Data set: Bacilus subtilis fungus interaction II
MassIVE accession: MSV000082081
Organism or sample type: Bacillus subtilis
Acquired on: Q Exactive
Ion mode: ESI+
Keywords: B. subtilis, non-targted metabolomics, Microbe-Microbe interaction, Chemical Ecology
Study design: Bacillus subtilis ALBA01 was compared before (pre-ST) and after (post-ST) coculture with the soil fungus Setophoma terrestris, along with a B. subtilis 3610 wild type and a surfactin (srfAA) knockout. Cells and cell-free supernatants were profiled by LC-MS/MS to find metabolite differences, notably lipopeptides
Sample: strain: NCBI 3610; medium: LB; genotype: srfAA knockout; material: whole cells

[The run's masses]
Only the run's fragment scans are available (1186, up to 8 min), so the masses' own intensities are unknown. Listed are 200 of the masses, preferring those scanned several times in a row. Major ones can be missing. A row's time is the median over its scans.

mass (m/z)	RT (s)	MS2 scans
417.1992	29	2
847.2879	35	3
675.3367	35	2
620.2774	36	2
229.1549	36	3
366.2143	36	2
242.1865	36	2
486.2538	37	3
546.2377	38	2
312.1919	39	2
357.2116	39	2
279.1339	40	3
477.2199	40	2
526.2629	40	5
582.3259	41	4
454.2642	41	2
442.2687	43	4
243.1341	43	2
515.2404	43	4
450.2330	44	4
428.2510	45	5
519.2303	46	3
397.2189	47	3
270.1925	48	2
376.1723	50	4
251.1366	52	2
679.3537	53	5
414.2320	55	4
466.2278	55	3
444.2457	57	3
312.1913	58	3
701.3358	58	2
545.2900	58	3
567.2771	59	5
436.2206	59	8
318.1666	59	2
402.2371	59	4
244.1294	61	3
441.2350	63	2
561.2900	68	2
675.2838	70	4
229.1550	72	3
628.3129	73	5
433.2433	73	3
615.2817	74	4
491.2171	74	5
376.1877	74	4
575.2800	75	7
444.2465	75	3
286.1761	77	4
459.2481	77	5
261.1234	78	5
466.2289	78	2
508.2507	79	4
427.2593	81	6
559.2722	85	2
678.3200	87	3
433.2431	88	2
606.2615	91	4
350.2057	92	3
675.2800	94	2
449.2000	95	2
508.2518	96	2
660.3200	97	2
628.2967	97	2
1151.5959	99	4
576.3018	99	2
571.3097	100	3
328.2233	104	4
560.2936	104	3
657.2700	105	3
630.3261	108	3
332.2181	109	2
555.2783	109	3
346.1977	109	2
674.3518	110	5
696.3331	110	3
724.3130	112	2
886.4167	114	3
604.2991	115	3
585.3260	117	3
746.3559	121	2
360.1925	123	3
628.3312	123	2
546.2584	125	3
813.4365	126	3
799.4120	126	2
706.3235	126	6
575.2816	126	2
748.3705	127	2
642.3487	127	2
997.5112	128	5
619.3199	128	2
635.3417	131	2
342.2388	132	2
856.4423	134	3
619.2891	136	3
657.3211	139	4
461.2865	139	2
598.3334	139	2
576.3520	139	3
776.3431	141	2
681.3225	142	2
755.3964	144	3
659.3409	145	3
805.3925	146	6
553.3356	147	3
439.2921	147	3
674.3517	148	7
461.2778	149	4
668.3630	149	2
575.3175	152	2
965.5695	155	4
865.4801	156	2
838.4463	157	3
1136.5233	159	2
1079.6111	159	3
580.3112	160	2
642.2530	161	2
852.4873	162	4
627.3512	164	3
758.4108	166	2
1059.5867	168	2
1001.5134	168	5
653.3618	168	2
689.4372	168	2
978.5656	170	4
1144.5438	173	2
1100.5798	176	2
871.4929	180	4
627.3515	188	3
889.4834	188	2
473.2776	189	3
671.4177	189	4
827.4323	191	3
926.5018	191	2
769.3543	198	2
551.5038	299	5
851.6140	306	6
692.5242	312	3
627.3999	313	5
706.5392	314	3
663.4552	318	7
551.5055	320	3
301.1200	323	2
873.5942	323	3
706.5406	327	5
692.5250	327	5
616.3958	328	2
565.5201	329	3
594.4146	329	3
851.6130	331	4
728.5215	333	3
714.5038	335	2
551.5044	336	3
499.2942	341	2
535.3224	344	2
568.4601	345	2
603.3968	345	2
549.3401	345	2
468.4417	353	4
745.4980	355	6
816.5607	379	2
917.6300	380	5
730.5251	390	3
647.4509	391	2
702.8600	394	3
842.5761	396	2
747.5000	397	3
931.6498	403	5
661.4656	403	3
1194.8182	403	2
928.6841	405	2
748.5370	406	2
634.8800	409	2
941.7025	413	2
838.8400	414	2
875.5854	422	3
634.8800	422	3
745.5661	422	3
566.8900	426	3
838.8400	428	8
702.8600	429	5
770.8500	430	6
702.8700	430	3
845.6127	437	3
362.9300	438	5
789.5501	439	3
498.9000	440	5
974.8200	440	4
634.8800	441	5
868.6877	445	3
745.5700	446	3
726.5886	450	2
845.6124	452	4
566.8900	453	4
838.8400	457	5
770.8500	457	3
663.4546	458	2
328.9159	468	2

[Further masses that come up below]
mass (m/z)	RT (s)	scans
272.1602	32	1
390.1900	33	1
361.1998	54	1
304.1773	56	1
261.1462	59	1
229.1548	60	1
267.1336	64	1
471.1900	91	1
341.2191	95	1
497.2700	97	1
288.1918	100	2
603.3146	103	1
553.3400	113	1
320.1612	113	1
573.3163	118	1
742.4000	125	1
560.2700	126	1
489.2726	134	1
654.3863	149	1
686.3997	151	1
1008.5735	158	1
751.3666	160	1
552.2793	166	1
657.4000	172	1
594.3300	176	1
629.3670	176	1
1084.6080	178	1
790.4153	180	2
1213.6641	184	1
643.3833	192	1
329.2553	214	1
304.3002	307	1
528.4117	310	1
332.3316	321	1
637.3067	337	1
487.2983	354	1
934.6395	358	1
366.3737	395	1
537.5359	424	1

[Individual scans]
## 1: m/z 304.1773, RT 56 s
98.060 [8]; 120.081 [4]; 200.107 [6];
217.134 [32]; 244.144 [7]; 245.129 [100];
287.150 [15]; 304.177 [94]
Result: [M+H]+ of C15H21N5O2; probably N=C(N)NCCCC1NC(=O)C(Cc2ccccc2)NC1=O or a near isomer. Estimated probability 0.75. Class: Carboxylic acids and derivatives.
Peaks:
m/z 98.060 C5H8NO+
m/z 120.081 C8H10N+
m/z 200.107 C13H14NO+
m/z 217.134 C13H17N2O+
m/z 244.144 C14H18N3O+
m/z 245.129 C14H17N2O2+
m/z 287.150 C15H19N4O2+
m/z 304.177 C15H22N5O2+ precursor

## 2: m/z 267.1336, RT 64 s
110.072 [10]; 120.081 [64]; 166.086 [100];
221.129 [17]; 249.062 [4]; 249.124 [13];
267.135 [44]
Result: [M+H]+ of C13H18N2O4; probably H-Thr-Phe-OH, CC(O)C(N)C(=O)NC(Cc1ccccc1)C(=O)O or a near isomer. Estimated probability 0.85. Class: Carboxylic acids and derivatives.
Peaks:
m/z 120.081 C8H10N+
m/z 166.086 C9H12NO2+
m/z 221.129 C12H17N2O2+
m/z 249.124 C13H17N2O3+
m/z 267.135 C13H19N2O4+ precursor

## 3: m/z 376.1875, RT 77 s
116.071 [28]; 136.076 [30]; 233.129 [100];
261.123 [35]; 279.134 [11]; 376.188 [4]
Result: [M+H]+ of C19H25N3O5; probably Pro-Tyr-Pro, O=C(NC(Cc1ccc(O)cc1)C(=O)N1CCCC1C(=O)O)C1CCCN1 or a near isomer. Estimated probability 0.73.
Peaks:
m/z 116.071 C5H10NO2+
m/z 136.076 C8H10NO+
m/z 233.129 C13H17N2O2+
m/z 261.123 C14H17N2O3+
m/z 279.134 C14H19N2O4+
m/z 376.188 C19H26N3O5+ precursor

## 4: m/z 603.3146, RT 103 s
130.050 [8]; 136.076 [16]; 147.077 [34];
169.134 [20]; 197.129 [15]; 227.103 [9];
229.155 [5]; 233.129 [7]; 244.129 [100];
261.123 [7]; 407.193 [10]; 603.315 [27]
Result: [M+H]+ of C29H42N6O8; probably CC(C)C(N)C(=O)N1CCCC1C(=O)NC(Cc1ccc(O)cc1)C(=O)N1CCCC1C(=O)NC(CCC(N)=O)C(=O)O or a near isomer. Estimated probability 0.77. Class: Polypeptides.
Peaks:
m/z 130.050 C5H8NO3+
m/z 136.076 C8H10NO+
m/z 147.077 C5H11N2O3+
m/z 169.134 C9H17N2O+
m/z 197.129 C10H17N2O2+
m/z 229.155 C11H21N2O3+
m/z 233.129 C13H17N2O2+
m/z 244.129 C10H18N3O4+
m/z 261.123 C14H17N2O3+
m/z 603.315 C29H43N6O8+ precursor

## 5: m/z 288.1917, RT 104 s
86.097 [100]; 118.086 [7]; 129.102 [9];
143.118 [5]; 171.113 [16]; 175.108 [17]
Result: Tentatively Ile-Gly-Val, CCC(C)C(N)C(=O)NCC(=O)NC(C(=O)O)C(C)C or a related isomer (C13H25N3O4, [M+H]+). Estimated probability 0.57.
Peaks:
m/z 86.097 C5H12N+
m/z 118.086 C5H12NO2+
m/z 129.102 C6H13N2O+
m/z 143.118 C7H15N2O+
m/z 171.113 C8H15N2O2+
m/z 175.108 C7H15N2O3+

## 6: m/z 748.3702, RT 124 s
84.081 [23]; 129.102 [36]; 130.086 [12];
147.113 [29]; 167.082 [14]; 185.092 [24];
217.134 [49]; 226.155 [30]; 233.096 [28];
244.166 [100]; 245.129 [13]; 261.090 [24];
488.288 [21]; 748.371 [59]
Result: [M+H]+ of C35H53N7O9S; probably CSCCC(NC(=O)C(N)CCC(=O)O)C(=O)N1CCCC1C(=O)NC(Cc1ccccc1)C(=O)N1CCCC1C(=O)NC(CCCCN)C(=O)O or a near isomer. Estimated probability 0.78. Class: Polypeptides.
Peaks:
m/z 84.081 C5H10N+
m/z 129.102 C6H13N2O+
m/z 130.086 C6H12NO2+
m/z 147.113 C6H15N2O2+
m/z 167.082 C8H11N2O2+
m/z 185.092 C8H13N2O3+
m/z 217.134 C13H17N2O+
m/z 226.155 C11H20N3O2+
m/z 244.166 C11H22N3O3+
m/z 245.129 C14H17N2O2+
m/z 748.371 C35H54N7O9S+ precursor

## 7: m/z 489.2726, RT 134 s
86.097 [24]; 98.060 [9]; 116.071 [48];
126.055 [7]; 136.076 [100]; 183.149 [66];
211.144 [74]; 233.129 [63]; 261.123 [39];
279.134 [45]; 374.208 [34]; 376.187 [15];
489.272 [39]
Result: Tentatively CC(C)CC(N)C(=O)N1CCCC1C(=O)NC(Cc1ccc(O)cc1)C(=O)N1CCCC1C(=O)O or a related isomer (C25H36N4O6, [M+H]+). Estimated probability 0.52. Class: Polypeptides.
Peaks:
m/z 86.097 C5H12N+
m/z 98.060 C5H8NO+
m/z 116.071 C5H10NO2+
m/z 126.055 C6H8NO2+
m/z 136.076 C8H10NO+
m/z 183.149 C10H19N2O+
m/z 211.144 C11H19N2O2+
m/z 233.129 C13H17N2O2+
m/z 261.123 C14H17N2O3+
m/z 279.134 C14H19N2O4+
m/z 374.208 C20H28N3O4+
m/z 376.187 C19H26N3O5+
m/z 489.272 C25H37N4O6+ precursor
Candidates for C25H36N4O6 [M+H]+, with the chance of each:
CC(C)CC(N)C(=O)N1CCCC1C(=O)NC(Cc1ccc(O)cc1)C(=O)N1CCCC1C(=O)O: 34%
CCC(C)C(N)C(=O)N1CCCC1C(=O)NC(Cc1ccc(O)cc1)C(=O)N1CCCC1C(=O)O (in silico): 6%
something else: 60%

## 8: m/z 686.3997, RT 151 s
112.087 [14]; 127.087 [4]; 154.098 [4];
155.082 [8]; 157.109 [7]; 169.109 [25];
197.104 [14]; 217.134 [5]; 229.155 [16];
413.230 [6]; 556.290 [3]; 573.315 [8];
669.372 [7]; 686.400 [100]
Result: Tentatively CCC(C)C(NC(=O)C1CCCN1C(=O)C(Cc1ccccc1)NC(=O)C1CCCN1C(=O)CNC(=O)C(N)CCCNC(=N)N)C(=O)O or a related isomer (C33H51N9O7, [M+H]+). Estimated probability 0.59. Class: Polypeptides.
Peaks:
m/z 112.087 C5H10N3+
m/z 127.087 C6H11N2O+
m/z 154.098 C7H12N3O+
m/z 155.082 C7H11N2O2+
m/z 157.109 C6H13N4O+
m/z 169.109 C7H13N4O+
m/z 217.134 C13H17N2O+
m/z 229.155 C11H21N2O3+
m/z 669.372 C33H49N8O7+
m/z 686.400 C33H52N9O7+ precursor

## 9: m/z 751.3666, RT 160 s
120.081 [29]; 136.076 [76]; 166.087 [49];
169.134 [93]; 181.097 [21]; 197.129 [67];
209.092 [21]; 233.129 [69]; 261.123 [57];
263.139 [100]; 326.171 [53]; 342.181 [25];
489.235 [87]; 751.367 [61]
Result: [M+H]+ of C38H50N6O10; probably CC(C)C(NC(=O)C1CCCN1C(=O)C(N)Cc1ccc(O)cc1)C(=O)NC(CCC(=O)O)C(=O)N1CCCC1C(=O)NC(Cc1ccccc1)C(=O)O or a near isomer. Estimated probability 0.79.
Peaks:
m/z 120.081 C8H10N+
m/z 136.076 C8H10NO+
m/z 166.087 C9H12NO2+
m/z 169.134 C9H17N2O+
m/z 181.097 C9H13N2O2+
m/z 197.129 C10H17N2O2+
m/z 209.092 C10H13N2O3+
m/z 233.129 C13H17N2O2+
m/z 261.123 C14H17N2O3+
m/z 263.139 C14H19N2O3+
m/z 326.171 C15H24N3O5+
m/z 342.181 C19H24N3O3+
m/z 751.367 C38H51N6O10+ precursor

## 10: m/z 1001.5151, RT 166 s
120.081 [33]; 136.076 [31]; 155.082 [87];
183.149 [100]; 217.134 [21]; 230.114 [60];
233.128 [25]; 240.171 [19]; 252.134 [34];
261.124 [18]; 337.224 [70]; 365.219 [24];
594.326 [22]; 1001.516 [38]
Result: Tentatively CCC(C)C(NC(=O)C1CCCN1C(=O)CNC(=O)C1CCCN1C(=O)C(Cc1ccccc1)NC(=O)C1CCCN1C(=O)C(N)Cc1ccc(O)cc1)C(=O)N1CCCC1C(=O)NC(CC(N)=O)C(=O)O or a related isomer (C50H68N10O12, [M+H]+). Estimated probability 0.52.
Peaks:
m/z 120.081 C8H10N+
m/z 136.076 C8H10NO+
m/z 155.082 C7H11N2O2+
m/z 183.149 C10H19N2O+
m/z 217.134 C13H17N2O+
m/z 233.128 C13H17N2O2+
m/z 240.171 C12H22N3O2+
m/z 252.134 C12H18N3O3+
m/z 261.124 C14H17N2O3+
m/z 1001.516 C50H69N10O12+ precursor
Candidates for C50H68N10O12 [M+H]+, with the chance of each:
CCC(C)C(NC(=O)C1CCCN1C(=O)CNC(=O)C1CCCN1C(=O)C(Cc1ccccc1)NC(=O)C1CCCN1C(=O)C(N)Cc1ccc(O)cc1)C(=O)N1CCCC1C(=O)NC(CC(N)=O)C(=O)O: 39%
something else: 61%

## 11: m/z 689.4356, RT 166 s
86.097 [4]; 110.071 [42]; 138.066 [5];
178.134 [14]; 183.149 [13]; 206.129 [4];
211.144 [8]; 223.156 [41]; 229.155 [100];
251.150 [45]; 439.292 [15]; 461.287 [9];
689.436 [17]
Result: Tentatively CC(C)CC(NC(=O)C1CCCN1C(=O)C(CC(C)C)NC(=O)C1CCCN1C(=O)C(CC(C)C)NC(=O)C(N)Cc1cnc[nH]1)C(=O)O or a related isomer (C34H56N8O7, [M+H]+). Estimated probability 0.51.
Peaks:
m/z 86.097 C5H12N+
m/z 110.071 C5H8N3+
m/z 138.066 C6H8N3O+
m/z 178.134 C10H16N3+
m/z 183.149 C10H19N2O+
m/z 206.129 C11H16N3O+
m/z 211.144 C11H19N2O2+
m/z 229.155 C11H21N2O3+
m/z 689.436 C34H57N8O7+ precursor
Candidates for C34H56N8O7 [M+H]+, with the chance of each:
CC(C)CC(NC(=O)C1CCCN1C(=O)C(CC(C)C)NC(=O)C1CCCN1C(=O)C(CC(C)C)NC(=O)C(N)Cc1cnc[nH]1)C(=O)O: 31%
CC(C)CC(N)C(=O)NC(Cc1cnc[nH]1)C(=O)NC(CC(C)C)C(=O)N1CCCC1C(=O)NC(CC(C)C)C(=O)N1CCCC1C(=O)O: 4%
something else: 65%

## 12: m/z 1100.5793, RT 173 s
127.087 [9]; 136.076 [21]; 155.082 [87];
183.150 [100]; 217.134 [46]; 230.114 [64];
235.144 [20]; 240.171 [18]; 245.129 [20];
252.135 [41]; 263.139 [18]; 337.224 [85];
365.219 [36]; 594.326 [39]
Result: Tentatively CCC(C)C(NC(=O)C1CCCN1C(=O)CNC(=O)C1CCCN1C(=O)C(Cc1ccccc1)NC(=O)C1CCCN1C(=O)C(Cc1ccc(O)cc1)NC(=O)C(N)C(C)C)C(=O)N1CCCC1C(=O)NC(CC(N)=O)C(=O)O or a related isomer (C55H77N11O13, [M+H]+). Estimated probability 0.51.
Peaks:
m/z 127.087 C6H11N2O+
m/z 136.076 C8H10NO+
m/z 155.082 C7H11N2O2+
m/z 183.150 C10H19N2O+
m/z 217.134 C13H17N2O+
m/z 235.144 C13H19N2O2+
m/z 240.171 C12H22N3O2+
m/z 245.129 C14H17N2O2+
m/z 252.135 C12H18N3O3+
m/z 263.139 C14H19N2O3+
Candidates for C55H77N11O13 [M+H]+, with the chance of each:
CCC(C)C(NC(=O)C1CCCN1C(=O)CNC(=O)C1CCCN1C(=O)C(Cc1ccccc1)NC(=O)C1CCCN1C(=O)C(Cc1ccc(O)cc1)NC(=O)C(N)C(C)C)C(=O)N1CCCC1C(=O)NC(CC(N)=O)C(=O)O: 20%
something else: 80%

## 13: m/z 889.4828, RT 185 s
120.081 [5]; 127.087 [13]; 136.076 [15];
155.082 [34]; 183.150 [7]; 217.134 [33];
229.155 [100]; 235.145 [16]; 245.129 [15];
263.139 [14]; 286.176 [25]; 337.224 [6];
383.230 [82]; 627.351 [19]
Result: Tentatively CCC(C)C(NC(=O)C1CCCN1C(=O)CNC(=O)C1CCCN1C(=O)C(Cc1ccccc1)NC(=O)C1CCCN1C(=O)C(Cc1ccc(O)cc1)NC(=O)C(N)C(C)C)C(=O)O or a related isomer (C46H64N8O10, [M+H]+). Estimated probability 0.51.
Peaks:
m/z 120.081 C8H10N+
m/z 127.087 C6H11N2O+
m/z 136.076 C8H10NO+
m/z 155.082 C7H11N2O2+
m/z 183.150 C10H19N2O+
m/z 217.134 C13H17N2O+
m/z 229.155 C11H21N2O3+
m/z 235.145 C13H19N2O2+
m/z 245.129 C14H17N2O2+
Candidates for C46H64N8O10 [M+H]+, with the chance of each:
CCC(C)C(NC(=O)C1CCCN1C(=O)CNC(=O)C1CCCN1C(=O)C(Cc1ccccc1)NC(=O)C1CCCN1C(=O)C(Cc1ccc(O)cc1)NC(=O)C(N)C(C)C)C(=O)O: 37%
CCC(C)C(NC(=O)C1CCCN1C(=O)CNC(=O)C1CCCN1C(=O)C(Cc1ccccc1)NC(=O)C1CCCN1C(=O)C(NC(=O)C(N)Cc1ccc(O)cc1)C(C)C)C(=O)O (in silico): 3%
something else: 60%

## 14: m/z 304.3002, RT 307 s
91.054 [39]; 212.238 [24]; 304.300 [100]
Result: [M]+ of C21H38N: Benzododecinium, CCCCCCCCCCCC[N+](C)(C)Cc1ccccc1, or an isomer much like it. Estimated probability 0.97. Class: Benzene and substituted derivatives.
Peaks:
m/z 91.054 C7H7+
m/z 212.238 C14H30N+
m/z 304.300 C21H38N+ precursor

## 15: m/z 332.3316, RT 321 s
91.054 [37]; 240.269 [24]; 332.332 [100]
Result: [M]+ of C23H42N: Benzyl-dimethyl-tetradecylammonium, CCCCCCCCCCCCCC[N+](C)(C)Cc1ccccc1, or an isomer much like it. Estimated probability 0.97. Class: Benzene and substituted derivatives.
Peaks:
m/z 91.054 C7H7+
m/z 240.269 C16H34N+
m/z 332.332 C23H42N+ precursor

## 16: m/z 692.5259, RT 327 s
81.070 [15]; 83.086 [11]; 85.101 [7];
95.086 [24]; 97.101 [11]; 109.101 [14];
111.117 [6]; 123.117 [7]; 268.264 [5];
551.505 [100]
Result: Fragments are those of a phosphatidylethanolamine. Mass fits PE 32:0, C37H74NO8P, as [M+H]+.
Peaks:
m/z 81.070 C6H9+
m/z 83.086 C6H11+
m/z 85.101 C6H13+
m/z 95.086 C7H11+
m/z 97.101 C7H13+
m/z 109.101 C8H13+
m/z 111.117 C8H15+
m/z 123.117 C9H15+
m/z 268.264 C17H34NO+
m/z 551.505 C35H67O4+

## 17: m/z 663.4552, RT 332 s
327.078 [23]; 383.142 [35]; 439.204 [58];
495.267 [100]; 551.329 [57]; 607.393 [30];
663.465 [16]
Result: C42H63O4P, seen as [M+H]+. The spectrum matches Tris(2,4-di-tert-butylphenyl)phosphate, CC(C)(C)c1ccc(OP(=O)(Oc2ccc(C(C)(C)C)cc2C(C)(C)C)Oc2ccc(C(C)(C)C)cc2C(C)(C)C)c(C(C)(C)C)c1 (MSI level 2). Compound class: Organic phosphoric acids and derivatives.
Peaks:
m/z 383.142 C22H24O4P+
m/z 439.204 C26H32O4P+
m/z 495.267 C30H40O4P+
m/z 551.329 C34H48O4P+
m/z 607.393 C38H56O4P+

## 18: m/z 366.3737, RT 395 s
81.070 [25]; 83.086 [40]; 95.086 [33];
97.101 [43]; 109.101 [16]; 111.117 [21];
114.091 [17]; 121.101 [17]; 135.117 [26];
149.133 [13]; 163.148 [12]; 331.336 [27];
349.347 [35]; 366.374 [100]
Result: A weak lead: FA 24:1 amide, C24H47NO, [M+H]+. Estimated probability 0.55.
Peaks:
m/z 81.070 C6H9+
m/z 83.086 C6H11+
m/z 95.086 C7H11+
m/z 97.101 C7H13+
m/z 109.101 C8H13+
m/z 111.117 C8H15+
m/z 114.091 C6H12NO+
m/z 121.101 C9H13+
m/z 135.117 C10H15+
m/z 149.133 C11H17+
m/z 163.148 C12H19+
m/z 331.336 C24H43+
m/z 349.347 C24H45O+
m/z 366.374 C24H48NO+ precursor

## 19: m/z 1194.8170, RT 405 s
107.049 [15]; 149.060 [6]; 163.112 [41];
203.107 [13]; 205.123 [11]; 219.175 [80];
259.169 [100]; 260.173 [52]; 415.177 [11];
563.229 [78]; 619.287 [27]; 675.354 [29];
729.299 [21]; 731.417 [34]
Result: [M+NH4]+ of C73H108O12, probably Antioxidant 1010, CC(C)(C)c1cc(CCC(=O)OCC(COC(=O)CCc2cc(C(C)(C)C)c(O)c(C(C)(C)C)c2)(COC(=O)CCc2cc(C(C)(C)C)c(O)c(C(C)(C)C)c2)COC(=O)CCc2cc(C(C)(C)C)c(O)c(C(C)(C)C)c2)cc(C(C)(C)C)c1O. This ion alone may not settle the call. Estimated probability 0.89.
Peaks:
m/z 107.049 C7H7O+ hydroxybenzyl
m/z 149.060 C9H9O2+
m/z 163.112 C11H15O+
m/z 203.107 C13H15O2+
m/z 205.123 C13H17O2+
m/z 219.175 C15H23O+ (piece *Cc1cc(C(C)(C)C)c(O)c(C(C)(C)C)c1)
m/z 259.169 C17H23O2+
m/z 415.177 C23H27O7+
m/z 675.354 C40H51O9+
m/z 731.417 C44H59O9+

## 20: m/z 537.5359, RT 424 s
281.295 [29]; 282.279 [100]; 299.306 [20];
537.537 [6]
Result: [M+H]+ of C34H68N2O2; probably N-[2-(hexadecanoylamino)ethyl]hexadecanamide, CCCCCCCCCCCCCCCC(=O)NCCNC(=O)CCCCCCCCCCCCCCC or a near isomer. Estimated probability 0.73. Class: Fatty Acyls.
Peaks:
m/z 281.295 C18H37N2+
m/z 282.279 C18H36NO+
m/z 299.306 C18H39N2O+
m/z 537.537 C34H69N2O2+ precursor

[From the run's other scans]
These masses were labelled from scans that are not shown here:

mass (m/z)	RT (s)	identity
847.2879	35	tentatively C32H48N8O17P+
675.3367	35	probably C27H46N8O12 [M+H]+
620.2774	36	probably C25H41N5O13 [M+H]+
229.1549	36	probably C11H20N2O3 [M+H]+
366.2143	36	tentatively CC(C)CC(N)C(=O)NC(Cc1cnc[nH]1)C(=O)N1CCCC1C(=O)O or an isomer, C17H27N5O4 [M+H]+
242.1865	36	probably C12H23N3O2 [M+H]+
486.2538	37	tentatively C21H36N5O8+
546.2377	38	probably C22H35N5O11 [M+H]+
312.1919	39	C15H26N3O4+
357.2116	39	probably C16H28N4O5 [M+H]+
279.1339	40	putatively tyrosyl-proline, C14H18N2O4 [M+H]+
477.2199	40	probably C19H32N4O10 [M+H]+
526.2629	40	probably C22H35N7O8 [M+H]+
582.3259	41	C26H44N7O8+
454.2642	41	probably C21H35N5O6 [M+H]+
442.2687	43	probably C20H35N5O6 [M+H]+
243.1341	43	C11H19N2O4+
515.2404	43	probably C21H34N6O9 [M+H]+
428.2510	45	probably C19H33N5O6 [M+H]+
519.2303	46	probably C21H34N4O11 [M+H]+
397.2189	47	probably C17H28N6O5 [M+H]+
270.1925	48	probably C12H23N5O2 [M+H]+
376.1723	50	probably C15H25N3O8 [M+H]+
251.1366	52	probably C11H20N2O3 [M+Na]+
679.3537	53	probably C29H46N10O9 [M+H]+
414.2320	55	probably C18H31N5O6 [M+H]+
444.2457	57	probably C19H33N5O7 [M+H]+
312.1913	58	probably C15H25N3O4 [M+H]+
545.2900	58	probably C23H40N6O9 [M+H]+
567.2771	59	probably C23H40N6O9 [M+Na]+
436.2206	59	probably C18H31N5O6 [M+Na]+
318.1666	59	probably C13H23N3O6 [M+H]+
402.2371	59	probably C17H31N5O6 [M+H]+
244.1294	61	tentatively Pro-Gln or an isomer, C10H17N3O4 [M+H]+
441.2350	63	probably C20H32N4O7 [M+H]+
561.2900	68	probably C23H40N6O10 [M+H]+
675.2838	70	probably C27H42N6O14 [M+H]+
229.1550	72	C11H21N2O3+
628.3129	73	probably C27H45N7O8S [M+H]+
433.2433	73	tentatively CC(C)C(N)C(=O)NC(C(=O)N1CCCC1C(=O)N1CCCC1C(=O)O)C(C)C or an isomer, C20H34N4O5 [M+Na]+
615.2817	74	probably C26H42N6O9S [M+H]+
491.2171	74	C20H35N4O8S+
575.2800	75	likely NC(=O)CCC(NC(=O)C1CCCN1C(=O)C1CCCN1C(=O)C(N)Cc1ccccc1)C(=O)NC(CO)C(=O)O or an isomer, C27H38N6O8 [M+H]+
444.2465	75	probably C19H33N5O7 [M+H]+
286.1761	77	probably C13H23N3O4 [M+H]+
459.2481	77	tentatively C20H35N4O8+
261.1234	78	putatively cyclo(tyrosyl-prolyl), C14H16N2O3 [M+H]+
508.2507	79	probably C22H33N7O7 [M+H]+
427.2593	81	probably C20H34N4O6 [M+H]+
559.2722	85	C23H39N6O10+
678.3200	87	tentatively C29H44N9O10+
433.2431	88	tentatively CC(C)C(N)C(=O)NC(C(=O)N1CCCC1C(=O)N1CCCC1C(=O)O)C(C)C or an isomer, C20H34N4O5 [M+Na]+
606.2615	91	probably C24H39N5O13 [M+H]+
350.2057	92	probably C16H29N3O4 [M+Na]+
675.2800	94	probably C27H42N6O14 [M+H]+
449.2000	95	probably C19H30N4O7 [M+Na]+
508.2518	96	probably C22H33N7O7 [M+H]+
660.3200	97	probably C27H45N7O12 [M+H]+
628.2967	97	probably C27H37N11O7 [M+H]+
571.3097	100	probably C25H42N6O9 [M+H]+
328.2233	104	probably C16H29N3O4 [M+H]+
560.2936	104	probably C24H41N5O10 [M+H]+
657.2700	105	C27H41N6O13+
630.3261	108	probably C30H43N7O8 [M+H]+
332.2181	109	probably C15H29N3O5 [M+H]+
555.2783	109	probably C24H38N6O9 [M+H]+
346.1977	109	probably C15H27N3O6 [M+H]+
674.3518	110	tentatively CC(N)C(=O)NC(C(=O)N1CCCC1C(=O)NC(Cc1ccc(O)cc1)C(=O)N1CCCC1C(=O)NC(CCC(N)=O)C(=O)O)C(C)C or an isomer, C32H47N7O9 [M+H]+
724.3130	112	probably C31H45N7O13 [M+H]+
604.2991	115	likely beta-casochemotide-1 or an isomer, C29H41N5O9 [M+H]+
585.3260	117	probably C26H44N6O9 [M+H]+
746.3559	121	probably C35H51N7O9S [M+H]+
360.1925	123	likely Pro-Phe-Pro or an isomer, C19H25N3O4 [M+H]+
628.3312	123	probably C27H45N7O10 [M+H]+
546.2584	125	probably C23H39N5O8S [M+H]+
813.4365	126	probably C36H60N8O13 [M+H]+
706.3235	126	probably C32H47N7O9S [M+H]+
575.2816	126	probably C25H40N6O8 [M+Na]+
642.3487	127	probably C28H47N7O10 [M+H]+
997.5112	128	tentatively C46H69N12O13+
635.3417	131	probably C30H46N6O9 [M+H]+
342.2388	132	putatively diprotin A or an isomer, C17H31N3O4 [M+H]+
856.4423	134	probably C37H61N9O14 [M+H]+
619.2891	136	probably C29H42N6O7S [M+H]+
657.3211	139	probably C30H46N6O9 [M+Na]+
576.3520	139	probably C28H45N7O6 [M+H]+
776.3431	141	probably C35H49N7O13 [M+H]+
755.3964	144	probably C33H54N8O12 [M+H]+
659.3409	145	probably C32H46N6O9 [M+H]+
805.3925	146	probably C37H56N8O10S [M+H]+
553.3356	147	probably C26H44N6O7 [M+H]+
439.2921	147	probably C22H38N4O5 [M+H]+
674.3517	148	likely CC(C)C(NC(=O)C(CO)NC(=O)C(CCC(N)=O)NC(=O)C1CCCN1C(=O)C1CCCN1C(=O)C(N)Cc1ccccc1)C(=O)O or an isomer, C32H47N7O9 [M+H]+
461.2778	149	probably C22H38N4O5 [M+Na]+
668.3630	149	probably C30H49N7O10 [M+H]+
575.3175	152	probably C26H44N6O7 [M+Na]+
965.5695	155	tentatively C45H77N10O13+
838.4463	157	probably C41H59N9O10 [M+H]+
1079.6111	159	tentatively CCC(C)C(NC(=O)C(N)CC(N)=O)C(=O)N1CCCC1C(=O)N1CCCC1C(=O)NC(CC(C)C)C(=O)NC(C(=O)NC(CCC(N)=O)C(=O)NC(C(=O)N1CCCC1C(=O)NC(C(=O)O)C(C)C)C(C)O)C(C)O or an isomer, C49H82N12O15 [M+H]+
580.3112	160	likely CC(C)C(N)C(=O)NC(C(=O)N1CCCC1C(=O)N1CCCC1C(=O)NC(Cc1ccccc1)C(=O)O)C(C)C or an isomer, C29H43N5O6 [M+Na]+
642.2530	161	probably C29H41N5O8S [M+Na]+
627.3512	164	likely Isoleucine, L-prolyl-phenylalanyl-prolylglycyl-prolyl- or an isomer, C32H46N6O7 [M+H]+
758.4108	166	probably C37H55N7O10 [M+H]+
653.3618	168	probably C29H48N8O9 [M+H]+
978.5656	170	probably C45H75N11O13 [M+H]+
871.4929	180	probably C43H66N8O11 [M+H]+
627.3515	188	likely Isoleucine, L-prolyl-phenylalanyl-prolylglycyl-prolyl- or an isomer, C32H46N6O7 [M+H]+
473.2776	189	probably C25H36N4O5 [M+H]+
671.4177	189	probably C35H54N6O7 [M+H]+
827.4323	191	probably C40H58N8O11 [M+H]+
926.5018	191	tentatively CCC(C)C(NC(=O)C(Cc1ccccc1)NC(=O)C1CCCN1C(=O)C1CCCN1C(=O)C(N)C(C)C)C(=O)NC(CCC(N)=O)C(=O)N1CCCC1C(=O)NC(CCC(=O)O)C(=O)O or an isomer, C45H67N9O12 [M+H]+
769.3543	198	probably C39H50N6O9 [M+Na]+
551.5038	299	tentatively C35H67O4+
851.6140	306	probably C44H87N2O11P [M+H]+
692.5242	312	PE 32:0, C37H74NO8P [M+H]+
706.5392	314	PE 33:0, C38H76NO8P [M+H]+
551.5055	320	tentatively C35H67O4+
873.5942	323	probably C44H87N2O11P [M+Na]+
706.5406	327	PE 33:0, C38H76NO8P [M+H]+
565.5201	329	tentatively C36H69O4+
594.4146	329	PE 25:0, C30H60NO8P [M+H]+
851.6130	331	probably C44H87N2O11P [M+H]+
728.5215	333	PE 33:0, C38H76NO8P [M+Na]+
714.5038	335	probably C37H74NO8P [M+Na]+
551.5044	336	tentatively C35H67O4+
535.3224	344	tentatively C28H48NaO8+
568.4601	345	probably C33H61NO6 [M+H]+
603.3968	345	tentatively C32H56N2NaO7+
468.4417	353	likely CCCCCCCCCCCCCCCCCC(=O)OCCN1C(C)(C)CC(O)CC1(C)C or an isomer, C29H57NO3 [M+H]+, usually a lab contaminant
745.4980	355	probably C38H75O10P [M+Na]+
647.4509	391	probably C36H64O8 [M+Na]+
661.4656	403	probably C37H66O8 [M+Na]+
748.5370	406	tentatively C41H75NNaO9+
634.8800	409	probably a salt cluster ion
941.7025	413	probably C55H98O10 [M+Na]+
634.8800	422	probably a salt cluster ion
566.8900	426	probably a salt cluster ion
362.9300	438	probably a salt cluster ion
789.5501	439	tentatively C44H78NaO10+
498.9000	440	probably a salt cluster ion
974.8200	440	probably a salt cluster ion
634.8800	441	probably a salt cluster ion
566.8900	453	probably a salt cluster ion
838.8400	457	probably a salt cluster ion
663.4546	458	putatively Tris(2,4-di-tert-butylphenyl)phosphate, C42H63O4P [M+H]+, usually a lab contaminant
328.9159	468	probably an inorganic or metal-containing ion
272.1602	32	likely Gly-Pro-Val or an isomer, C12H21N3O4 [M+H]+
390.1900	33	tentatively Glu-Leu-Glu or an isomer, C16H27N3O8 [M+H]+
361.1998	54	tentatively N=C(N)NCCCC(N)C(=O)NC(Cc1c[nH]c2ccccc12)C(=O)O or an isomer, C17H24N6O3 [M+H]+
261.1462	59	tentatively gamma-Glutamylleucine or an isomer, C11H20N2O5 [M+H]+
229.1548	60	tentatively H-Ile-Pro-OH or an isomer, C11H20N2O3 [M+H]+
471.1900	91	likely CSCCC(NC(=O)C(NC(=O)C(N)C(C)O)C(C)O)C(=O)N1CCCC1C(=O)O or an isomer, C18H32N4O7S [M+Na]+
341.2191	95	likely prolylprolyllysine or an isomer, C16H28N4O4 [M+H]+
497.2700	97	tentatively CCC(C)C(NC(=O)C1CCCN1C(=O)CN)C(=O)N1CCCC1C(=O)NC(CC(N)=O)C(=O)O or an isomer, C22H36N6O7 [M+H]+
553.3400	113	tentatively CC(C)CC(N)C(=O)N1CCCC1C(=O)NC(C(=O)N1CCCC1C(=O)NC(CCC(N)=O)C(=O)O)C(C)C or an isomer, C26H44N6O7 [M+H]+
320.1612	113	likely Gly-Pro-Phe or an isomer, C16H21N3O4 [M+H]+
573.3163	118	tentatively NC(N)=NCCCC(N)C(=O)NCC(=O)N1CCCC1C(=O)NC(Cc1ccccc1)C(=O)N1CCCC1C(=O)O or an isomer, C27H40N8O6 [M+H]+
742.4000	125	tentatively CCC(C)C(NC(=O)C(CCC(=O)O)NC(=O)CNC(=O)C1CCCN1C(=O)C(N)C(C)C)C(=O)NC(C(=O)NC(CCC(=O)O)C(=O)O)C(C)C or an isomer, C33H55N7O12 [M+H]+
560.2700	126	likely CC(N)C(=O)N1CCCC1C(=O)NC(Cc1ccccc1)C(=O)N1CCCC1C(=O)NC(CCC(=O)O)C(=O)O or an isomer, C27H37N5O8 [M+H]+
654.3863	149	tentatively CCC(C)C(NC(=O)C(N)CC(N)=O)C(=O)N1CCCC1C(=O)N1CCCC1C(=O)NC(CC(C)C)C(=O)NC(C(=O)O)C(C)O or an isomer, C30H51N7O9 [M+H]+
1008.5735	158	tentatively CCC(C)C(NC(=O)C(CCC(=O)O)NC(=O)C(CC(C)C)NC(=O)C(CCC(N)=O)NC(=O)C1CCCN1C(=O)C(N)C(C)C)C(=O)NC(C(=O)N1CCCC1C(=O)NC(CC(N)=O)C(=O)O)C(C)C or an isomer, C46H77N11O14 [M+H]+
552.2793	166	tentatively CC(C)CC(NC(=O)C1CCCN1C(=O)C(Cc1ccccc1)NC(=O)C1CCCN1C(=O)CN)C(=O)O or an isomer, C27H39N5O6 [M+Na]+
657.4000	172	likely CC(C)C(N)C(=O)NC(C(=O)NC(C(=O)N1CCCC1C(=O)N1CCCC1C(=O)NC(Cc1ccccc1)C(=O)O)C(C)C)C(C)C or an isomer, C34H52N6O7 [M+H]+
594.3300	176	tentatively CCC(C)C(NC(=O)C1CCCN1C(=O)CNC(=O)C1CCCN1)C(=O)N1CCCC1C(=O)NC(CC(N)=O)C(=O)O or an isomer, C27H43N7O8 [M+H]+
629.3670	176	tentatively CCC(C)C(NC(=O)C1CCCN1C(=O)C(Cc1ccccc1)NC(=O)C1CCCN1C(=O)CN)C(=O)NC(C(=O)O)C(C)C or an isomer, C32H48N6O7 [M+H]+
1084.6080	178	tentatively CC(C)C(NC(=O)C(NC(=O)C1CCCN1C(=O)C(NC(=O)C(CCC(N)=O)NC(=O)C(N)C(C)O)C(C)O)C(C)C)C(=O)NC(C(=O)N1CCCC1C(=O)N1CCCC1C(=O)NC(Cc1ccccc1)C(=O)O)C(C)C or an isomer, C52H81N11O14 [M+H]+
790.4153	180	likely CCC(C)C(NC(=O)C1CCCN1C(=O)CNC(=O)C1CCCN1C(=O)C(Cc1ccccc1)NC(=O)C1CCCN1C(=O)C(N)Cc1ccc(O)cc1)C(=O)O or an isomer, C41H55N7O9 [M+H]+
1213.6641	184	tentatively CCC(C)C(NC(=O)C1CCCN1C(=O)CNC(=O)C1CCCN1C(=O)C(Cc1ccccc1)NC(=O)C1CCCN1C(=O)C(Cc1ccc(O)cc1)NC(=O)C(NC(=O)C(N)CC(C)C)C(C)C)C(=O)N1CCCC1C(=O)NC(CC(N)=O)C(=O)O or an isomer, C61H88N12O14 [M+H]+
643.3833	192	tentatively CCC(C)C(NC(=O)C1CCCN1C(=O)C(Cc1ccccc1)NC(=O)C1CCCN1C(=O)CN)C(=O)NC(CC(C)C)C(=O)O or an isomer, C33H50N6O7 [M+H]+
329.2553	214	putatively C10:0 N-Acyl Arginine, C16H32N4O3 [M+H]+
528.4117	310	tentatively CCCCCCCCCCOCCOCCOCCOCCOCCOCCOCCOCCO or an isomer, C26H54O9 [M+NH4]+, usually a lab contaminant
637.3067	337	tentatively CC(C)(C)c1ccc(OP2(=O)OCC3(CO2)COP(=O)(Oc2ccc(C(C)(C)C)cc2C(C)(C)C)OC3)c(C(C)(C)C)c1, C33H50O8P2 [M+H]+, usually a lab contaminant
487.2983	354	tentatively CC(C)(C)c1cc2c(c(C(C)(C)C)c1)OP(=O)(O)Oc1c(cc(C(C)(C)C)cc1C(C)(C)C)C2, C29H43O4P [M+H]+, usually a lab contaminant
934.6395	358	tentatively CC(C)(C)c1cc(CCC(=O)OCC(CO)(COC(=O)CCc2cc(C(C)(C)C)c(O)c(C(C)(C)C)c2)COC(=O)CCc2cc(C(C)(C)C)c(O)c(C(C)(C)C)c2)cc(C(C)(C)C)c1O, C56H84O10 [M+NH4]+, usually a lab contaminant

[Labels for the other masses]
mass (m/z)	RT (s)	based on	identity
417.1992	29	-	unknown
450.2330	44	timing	probably [M+Na]+ of the molecule that gives 428.2510 (C19H33N5O6)
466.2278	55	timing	probably [M+Na]+ of the molecule that gives 444.2457 (C19H33N5O7)
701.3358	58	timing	probably [M+Na]+ of the molecule that gives 679.3537 (C29H46N10O9)
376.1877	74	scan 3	likely Pro-Tyr-Pro or an isomer, C19H25N3O5 [M+H]+
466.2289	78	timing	probably [M+Na]+ of the molecule that gives 444.2465 (C19H33N5O7)
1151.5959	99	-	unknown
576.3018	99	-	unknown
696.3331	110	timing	probably [M+Na]+ of the molecule that gives 674.3518 (C32H47N7O9)
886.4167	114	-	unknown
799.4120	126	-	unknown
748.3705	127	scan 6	likely CSCCC(NC(=O)C(N)CCC(=O)O)C(=O)N1CCCC1C(=O)NC(Cc1ccccc1)C(=O)N1CCCC1C(=O)NC(CCCCN)C(=O)O or an isomer, C35H53N7O9S [M+H]+
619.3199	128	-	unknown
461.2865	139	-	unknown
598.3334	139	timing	probably [M+Na]+ of the molecule that gives 576.3520 (C28H45N7O6)
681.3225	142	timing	probably [M+Na]+ of the molecule that gives 659.3409 (C32H46N6O9)
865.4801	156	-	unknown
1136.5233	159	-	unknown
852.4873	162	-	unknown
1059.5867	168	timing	probably [2M+H]+ of the molecule that gives 552.2793 (C27H39N5O6)
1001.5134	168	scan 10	tentatively CCC(C)C(NC(=O)C1CCCN1C(=O)CNC(=O)C1CCCN1C(=O)C(Cc1ccccc1)NC(=O)C1CCCN1C(=O)C(N)Cc1ccc(O)cc1)C(=O)N1CCCC1C(=O)NC(CC(N)=O)C(=O)O or an isomer, C50H68N10O12 [M+H]+
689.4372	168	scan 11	tentatively CC(C)CC(NC(=O)C1CCCN1C(=O)C(CC(C)C)NC(=O)C1CCCN1C(=O)C(CC(C)C)NC(=O)C(N)Cc1cnc[nH]1)C(=O)O or an isomer, C34H56N8O7 [M+H]+
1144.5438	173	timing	probably [M+2Na-H]+ of the molecule that gives 1100.5798 (C55H77N11O13)
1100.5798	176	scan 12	tentatively CCC(C)C(NC(=O)C1CCCN1C(=O)CNC(=O)C1CCCN1C(=O)C(Cc1ccccc1)NC(=O)C1CCCN1C(=O)C(Cc1ccc(O)cc1)NC(=O)C(N)C(C)C)C(=O)N1CCCC1C(=O)NC(CC(N)=O)C(=O)O or an isomer, C55H77N11O13 [M+H]+
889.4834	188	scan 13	tentatively CCC(C)C(NC(=O)C1CCCN1C(=O)CNC(=O)C1CCCN1C(=O)C(Cc1ccccc1)NC(=O)C1CCCN1C(=O)C(Cc1ccc(O)cc1)NC(=O)C(N)C(C)C)C(=O)O or an isomer, C46H64N8O10 [M+H]+
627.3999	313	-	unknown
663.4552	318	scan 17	putatively Tris(2,4-di-tert-butylphenyl)phosphate, C42H63O4P [M+H]+, usually a lab contaminant
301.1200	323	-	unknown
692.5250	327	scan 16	PE 32:0, C37H74NO8P [M+H]+
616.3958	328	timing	probably [M+Na]+ of the molecule that gives 594.4146 (PE 25:0)
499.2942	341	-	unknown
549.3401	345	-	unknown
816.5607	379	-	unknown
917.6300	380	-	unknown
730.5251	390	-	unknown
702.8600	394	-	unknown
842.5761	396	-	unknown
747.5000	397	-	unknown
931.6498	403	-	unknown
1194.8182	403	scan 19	likely Antioxidant 1010, C73H108O12 [M+NH4]+, usually a lab contaminant
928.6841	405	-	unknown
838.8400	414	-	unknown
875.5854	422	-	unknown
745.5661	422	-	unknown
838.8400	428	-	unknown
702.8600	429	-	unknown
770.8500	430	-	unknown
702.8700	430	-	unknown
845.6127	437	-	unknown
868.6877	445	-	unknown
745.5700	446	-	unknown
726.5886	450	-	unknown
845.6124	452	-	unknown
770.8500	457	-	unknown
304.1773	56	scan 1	likely N=C(N)NCCCC1NC(=O)C(Cc2ccccc2)NC1=O or an isomer, C15H21N5O2 [M+H]+
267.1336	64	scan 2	likely H-Thr-Phe-OH or an isomer, C13H18N2O4 [M+H]+
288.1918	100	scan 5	tentatively Ile-Gly-Val or an isomer, C13H25N3O4 [M+H]+
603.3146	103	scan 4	likely CC(C)C(N)C(=O)N1CCCC1C(=O)NC(Cc1ccc(O)cc1)C(=O)N1CCCC1C(=O)NC(CCC(N)=O)C(=O)O or an isomer, C29H42N6O8 [M+H]+
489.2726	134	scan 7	tentatively CC(C)CC(N)C(=O)N1CCCC1C(=O)NC(Cc1ccc(O)cc1)C(=O)N1CCCC1C(=O)O or an isomer, C25H36N4O6 [M+H]+
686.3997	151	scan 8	tentatively CCC(C)C(NC(=O)C1CCCN1C(=O)C(Cc1ccccc1)NC(=O)C1CCCN1C(=O)CNC(=O)C(N)CCCNC(=N)N)C(=O)O or an isomer, C33H51N9O7 [M+H]+
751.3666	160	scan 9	likely CC(C)C(NC(=O)C1CCCN1C(=O)C(N)Cc1ccc(O)cc1)C(=O)NC(CCC(=O)O)C(=O)N1CCCC1C(=O)NC(Cc1ccccc1)C(=O)O or an isomer, C38H50N6O10 [M+H]+
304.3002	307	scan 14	Benzododecinium or an isomer, C21H38N [M]+, usually a lab contaminant
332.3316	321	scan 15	Benzyl-dimethyl-tetradecylammonium or an isomer, C23H42N [M]+, usually a lab contaminant
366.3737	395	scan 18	tentatively FA 24:1 amide, C24H47NO [M+H]+, usually a lab contaminant
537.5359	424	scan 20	likely N-[2-(hexadecanoylamino)ethyl]hexadecanamide or an isomer, C34H68N2O2 [M+H]+, usually a lab contaminant

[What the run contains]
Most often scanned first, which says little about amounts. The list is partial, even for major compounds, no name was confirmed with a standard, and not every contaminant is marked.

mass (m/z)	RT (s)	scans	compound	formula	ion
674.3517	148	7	likely CC(C)C(NC(=O)C(CO)NC(=O)C(CCC(N)=O)NC(=O)C1CCCN1C(=O)C1CCCN1C(=O)C(N)Cc1ccccc1)C(=O)O or an isomer	C32H47N7O9	[M+H]+
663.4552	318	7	putatively Tris(2,4-di-tert-butylphenyl)phosphate, usually a lab contaminant	C42H63O4P	[M+H]+
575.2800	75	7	likely NC(=O)CCC(NC(=O)C1CCCN1C(=O)C1CCCN1C(=O)C(N)Cc1ccccc1)C(=O)NC(CO)C(=O)O or an isomer	C27H38N6O8	[M+H]+
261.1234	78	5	putatively cyclo(tyrosyl-prolyl)	C14H16N2O3	[M+H]+
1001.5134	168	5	tentatively CCC(C)C(NC(=O)C1CCCN1C(=O)CNC(=O)C1CCCN1C(=O)C(Cc1ccccc1)NC(=O)C1CCCN1C(=O)C(N)Cc1ccc(O)cc1)C(=O)N1CCCC1C(=O)NC(CC(N)=O)C(=O)O or an isomer	C50H68N10O12	[M+H]+
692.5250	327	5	PE 32:0	C37H74NO8P	[M+H]+
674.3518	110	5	tentatively CC(N)C(=O)NC(C(=O)N1CCCC1C(=O)NC(Cc1ccc(O)cc1)C(=O)N1CCCC1C(=O)NC(CCC(N)=O)C(=O)O)C(C)C or an isomer	C32H47N7O9	[M+H]+
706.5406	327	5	PE 33:0	C38H76NO8P	[M+H]+
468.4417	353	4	likely CCCCCCCCCCCCCCCCCC(=O)OCCN1C(C)(C)CC(O)CC1(C)C or an isomer, usually a lab contaminant	C29H57NO3	[M+H]+
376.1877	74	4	likely Pro-Tyr-Pro or an isomer	C19H25N3O5	[M+H]+
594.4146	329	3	PE 25:0	C30H60NO8P	[M+H]+
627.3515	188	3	likely Isoleucine, L-prolyl-phenylalanyl-prolylglycyl-prolyl- or an isomer	C32H46N6O7	[M+H]+
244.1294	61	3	tentatively Pro-Gln or an isomer	C10H17N3O4	[M+H]+
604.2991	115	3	likely beta-casochemotide-1 or an isomer	C29H41N5O9	[M+H]+
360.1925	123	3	likely Pro-Phe-Pro or an isomer	C19H25N3O4	[M+H]+
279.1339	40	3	putatively tyrosyl-proline	C14H18N2O4	[M+H]+
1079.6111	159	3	tentatively CCC(C)C(NC(=O)C(N)CC(N)=O)C(=O)N1CCCC1C(=O)N1CCCC1C(=O)NC(CC(C)C)C(=O)NC(C(=O)NC(CCC(N)=O)C(=O)NC(C(=O)N1CCCC1C(=O)NC(C(=O)O)C(C)C)C(C)O)C(C)O or an isomer	C49H82N12O15	[M+H]+
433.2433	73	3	tentatively CC(C)C(N)C(=O)NC(C(=O)N1CCCC1C(=O)N1CCCC1C(=O)O)C(C)C or an isomer	C20H34N4O5	[M+Na]+
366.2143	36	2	tentatively CC(C)CC(N)C(=O)NC(Cc1cnc[nH]1)C(=O)N1CCCC1C(=O)O or an isomer	C17H27N5O4	[M+H]+
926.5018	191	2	tentatively CCC(C)C(NC(=O)C(Cc1ccccc1)NC(=O)C1CCCN1C(=O)C1CCCN1C(=O)C(N)C(C)C)C(=O)NC(CCC(N)=O)C(=O)N1CCCC1C(=O)NC(CCC(=O)O)C(=O)O or an isomer	C45H67N9O12	[M+H]+
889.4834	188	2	tentatively CCC(C)C(NC(=O)C1CCCN1C(=O)CNC(=O)C1CCCN1C(=O)C(Cc1ccccc1)NC(=O)C1CCCN1C(=O)C(Cc1ccc(O)cc1)NC(=O)C(N)C(C)C)C(=O)O or an isomer	C46H64N8O10	[M+H]+
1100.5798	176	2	tentatively CCC(C)C(NC(=O)C1CCCN1C(=O)CNC(=O)C1CCCN1C(=O)C(Cc1ccccc1)NC(=O)C1CCCN1C(=O)C(Cc1ccc(O)cc1)NC(=O)C(N)C(C)C)C(=O)N1CCCC1C(=O)NC(CC(N)=O)C(=O)O or an isomer	C55H77N11O13	[M+H]+
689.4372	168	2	tentatively CC(C)CC(NC(=O)C1CCCN1C(=O)C(CC(C)C)NC(=O)C1CCCN1C(=O)C(CC(C)C)NC(=O)C(N)Cc1cnc[nH]1)C(=O)O or an isomer	C34H56N8O7	[M+H]+
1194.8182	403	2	likely Antioxidant 1010, usually a lab contaminant	C73H108O12	[M+NH4]+
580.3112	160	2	likely CC(C)C(N)C(=O)NC(C(=O)N1CCCC1C(=O)N1CCCC1C(=O)NC(Cc1ccccc1)C(=O)O)C(C)C or an isomer	C29H43N5O6	[M+Na]+
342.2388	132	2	putatively diprotin A or an isomer	C17H31N3O4	[M+H]+
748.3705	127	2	likely CSCCC(NC(=O)C(N)CCC(=O)O)C(=O)N1CCCC1C(=O)NC(Cc1ccccc1)C(=O)N1CCCC1C(=O)NC(CCCCN)C(=O)O or an isomer	C35H53N7O9S	[M+H]+
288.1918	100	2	tentatively Ile-Gly-Val or an isomer	C13H25N3O4	[M+H]+
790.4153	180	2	likely CCC(C)C(NC(=O)C1CCCN1C(=O)CNC(=O)C1CCCN1C(=O)C(Cc1ccccc1)NC(=O)C1CCCN1C(=O)C(N)Cc1ccc(O)cc1)C(=O)O or an isomer	C41H55N7O9	[M+H]+
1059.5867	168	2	tentatively CC(C)CC(NC(=O)C1CCCN1C(=O)C(Cc1ccccc1)NC(=O)C1CCCN1C(=O)CN)C(=O)O or an isomer	C27H39N5O6	probably [2M+H]+
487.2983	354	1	tentatively CC(C)(C)c1cc2c(c(C(C)(C)C)c1)OP(=O)(O)Oc1c(cc(C(C)(C)C)cc1C(C)(C)C)C2, usually a lab contaminant	C29H43O4P	[M+H]+
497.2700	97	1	tentatively CCC(C)C(NC(=O)C1CCCN1C(=O)CN)C(=O)N1CCCC1C(=O)NC(CC(N)=O)C(=O)O or an isomer	C22H36N6O7	[M+H]+
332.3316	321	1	Benzyl-dimethyl-tetradecylammonium or an isomer, usually a lab contaminant	C23H42N	[M]+
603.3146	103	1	likely CC(C)C(N)C(=O)N1CCCC1C(=O)NC(Cc1ccc(O)cc1)C(=O)N1CCCC1C(=O)NC(CCC(N)=O)C(=O)O or an isomer	C29H42N6O8	[M+H]+
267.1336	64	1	likely H-Thr-Phe-OH or an isomer	C13H18N2O4	[M+H]+
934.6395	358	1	tentatively CC(C)(C)c1cc(CCC(=O)OCC(CO)(COC(=O)CCc2cc(C(C)(C)C)c(O)c(C(C)(C)C)c2)COC(=O)CCc2cc(C(C)(C)C)c(O)c(C(C)(C)C)c2)cc(C(C)(C)C)c1O, usually a lab contaminant	C56H84O10	[M+NH4]+
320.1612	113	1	likely Gly-Pro-Phe or an isomer	C16H21N3O4	[M+H]+
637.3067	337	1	tentatively CC(C)(C)c1ccc(OP2(=O)OCC3(CO2)COP(=O)(Oc2ccc(C(C)(C)C)cc2C(C)(C)C)OC3)c(C(C)(C)C)c1, usually a lab contaminant	C33H50O8P2	[M+H]+
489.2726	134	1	tentatively CC(C)CC(N)C(=O)N1CCCC1C(=O)NC(Cc1ccc(O)cc1)C(=O)N1CCCC1C(=O)O or an isomer	C25H36N4O6	[M+H]+
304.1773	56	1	likely N=C(N)NCCCC1NC(=O)C(Cc2ccccc2)NC1=O or an isomer	C15H21N5O2	[M+H]+
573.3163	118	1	tentatively NC(N)=NCCCC(N)C(=O)NCC(=O)N1CCCC1C(=O)NC(Cc1ccccc1)C(=O)N1CCCC1C(=O)O or an isomer	C27H40N8O6	[M+H]+
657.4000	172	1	likely CC(C)C(N)C(=O)NC(C(=O)NC(C(=O)N1CCCC1C(=O)N1CCCC1C(=O)NC(Cc1ccccc1)C(=O)O)C(C)C)C(C)C or an isomer	C34H52N6O7	[M+H]+
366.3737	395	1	tentatively FA 24:1 amide, usually a lab contaminant	C24H47NO	[M+H]+
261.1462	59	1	tentatively gamma-Glutamylleucine or an isomer	C11H20N2O5	[M+H]+
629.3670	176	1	tentatively CCC(C)C(NC(=O)C1CCCN1C(=O)C(Cc1ccccc1)NC(=O)C1CCCN1C(=O)CN)C(=O)NC(C(=O)O)C(C)C or an isomer	C32H48N6O7	[M+H]+
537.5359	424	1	likely N-[2-(hexadecanoylamino)ethyl]hexadecanamide or an isomer, usually a lab contaminant	C34H68N2O2	[M+H]+
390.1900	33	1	tentatively Glu-Leu-Glu or an isomer	C16H27N3O8	[M+H]+
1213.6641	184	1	tentatively CCC(C)C(NC(=O)C1CCCN1C(=O)CNC(=O)C1CCCN1C(=O)C(Cc1ccccc1)NC(=O)C1CCCN1C(=O)C(Cc1ccc(O)cc1)NC(=O)C(NC(=O)C(N)CC(C)C)C(C)C)C(=O)N1CCCC1C(=O)NC(CC(N)=O)C(=O)O or an isomer	C61H88N12O14	[M+H]+
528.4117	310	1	tentatively CCCCCCCCCCOCCOCCOCCOCCOCCOCCOCCOCCO or an isomer, usually a lab contaminant	C26H54O9	[M+NH4]+
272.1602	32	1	likely Gly-Pro-Val or an isomer	C12H21N3O4	[M+H]+
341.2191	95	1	likely prolylprolyllysine or an isomer	C16H28N4O4	[M+H]+
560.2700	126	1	likely CC(N)C(=O)N1CCCC1C(=O)NC(Cc1ccccc1)C(=O)N1CCCC1C(=O)NC(CCC(=O)O)C(=O)O or an isomer	C27H37N5O8	[M+H]+
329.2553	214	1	putatively C10:0 N-Acyl Arginine	C16H32N4O3	[M+H]+
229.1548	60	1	tentatively H-Ile-Pro-OH or an isomer	C11H20N2O3	[M+H]+
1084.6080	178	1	tentatively CC(C)C(NC(=O)C(NC(=O)C1CCCN1C(=O)C(NC(=O)C(CCC(N)=O)NC(=O)C(N)C(C)O)C(C)O)C(C)C)C(=O)NC(C(=O)N1CCCC1C(=O)N1CCCC1C(=O)NC(Cc1ccccc1)C(=O)O)C(C)C or an isomer	C52H81N11O14	[M+H]+
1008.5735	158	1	tentatively CCC(C)C(NC(=O)C(CCC(=O)O)NC(=O)C(CC(C)C)NC(=O)C(CCC(N)=O)NC(=O)C1CCCN1C(=O)C(N)C(C)C)C(=O)NC(C(=O)N1CCCC1C(=O)NC(CC(N)=O)C(=O)O)C(C)C or an isomer	C46H77N11O14	[M+H]+
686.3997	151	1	tentatively CCC(C)C(NC(=O)C1CCCN1C(=O)C(Cc1ccccc1)NC(=O)C1CCCN1C(=O)CNC(=O)C(N)CCCNC(=N)N)C(=O)O or an isomer	C33H51N9O7	[M+H]+
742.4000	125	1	tentatively CCC(C)C(NC(=O)C(CCC(=O)O)NC(=O)CNC(=O)C1CCCN1C(=O)C(N)C(C)C)C(=O)NC(C(=O)NC(CCC(=O)O)C(=O)O)C(C)C or an isomer	C33H55N7O12	[M+H]+
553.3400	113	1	tentatively CC(C)CC(N)C(=O)N1CCCC1C(=O)NC(C(=O)N1CCCC1C(=O)NC(CCC(N)=O)C(=O)O)C(C)C or an isomer	C26H44N6O7	[M+H]+
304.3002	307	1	Benzododecinium or an isomer, usually a lab contaminant	C21H38N	[M]+
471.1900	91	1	likely CSCCC(NC(=O)C(NC(=O)C(N)C(C)O)C(C)O)C(=O)N1CCCC1C(=O)O or an isomer	C18H32N4O7S	[M+Na]+
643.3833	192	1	tentatively CCC(C)C(NC(=O)C1CCCN1C(=O)C(Cc1ccccc1)NC(=O)C1CCCN1C(=O)CN)C(=O)NC(CC(C)C)C(=O)O or an isomer	C33H50N6O7	[M+H]+
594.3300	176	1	tentatively CCC(C)C(NC(=O)C1CCCN1C(=O)CNC(=O)C1CCCN1)C(=O)N1CCCC1C(=O)NC(CC(N)=O)C(=O)O or an isomer	C27H43N7O8	[M+H]+
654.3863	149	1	tentatively CCC(C)C(NC(=O)C(N)CC(N)=O)C(=O)N1CCCC1C(=O)N1CCCC1C(=O)NC(CC(C)C)C(=O)NC(C(=O)O)C(C)O or an isomer	C30H51N7O9	[M+H]+
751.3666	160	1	likely CC(C)C(NC(=O)C1CCCN1C(=O)C(N)Cc1ccc(O)cc1)C(=O)NC(CCC(=O)O)C(=O)N1CCCC1C(=O)NC(Cc1ccccc1)C(=O)O or an isomer	C38H50N6O10	[M+H]+
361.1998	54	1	tentatively N=C(N)NCCCC(N)C(=O)NC(Cc1c[nH]c2ccccc12)C(=O)O or an isomer	C17H24N6O3	[M+H]+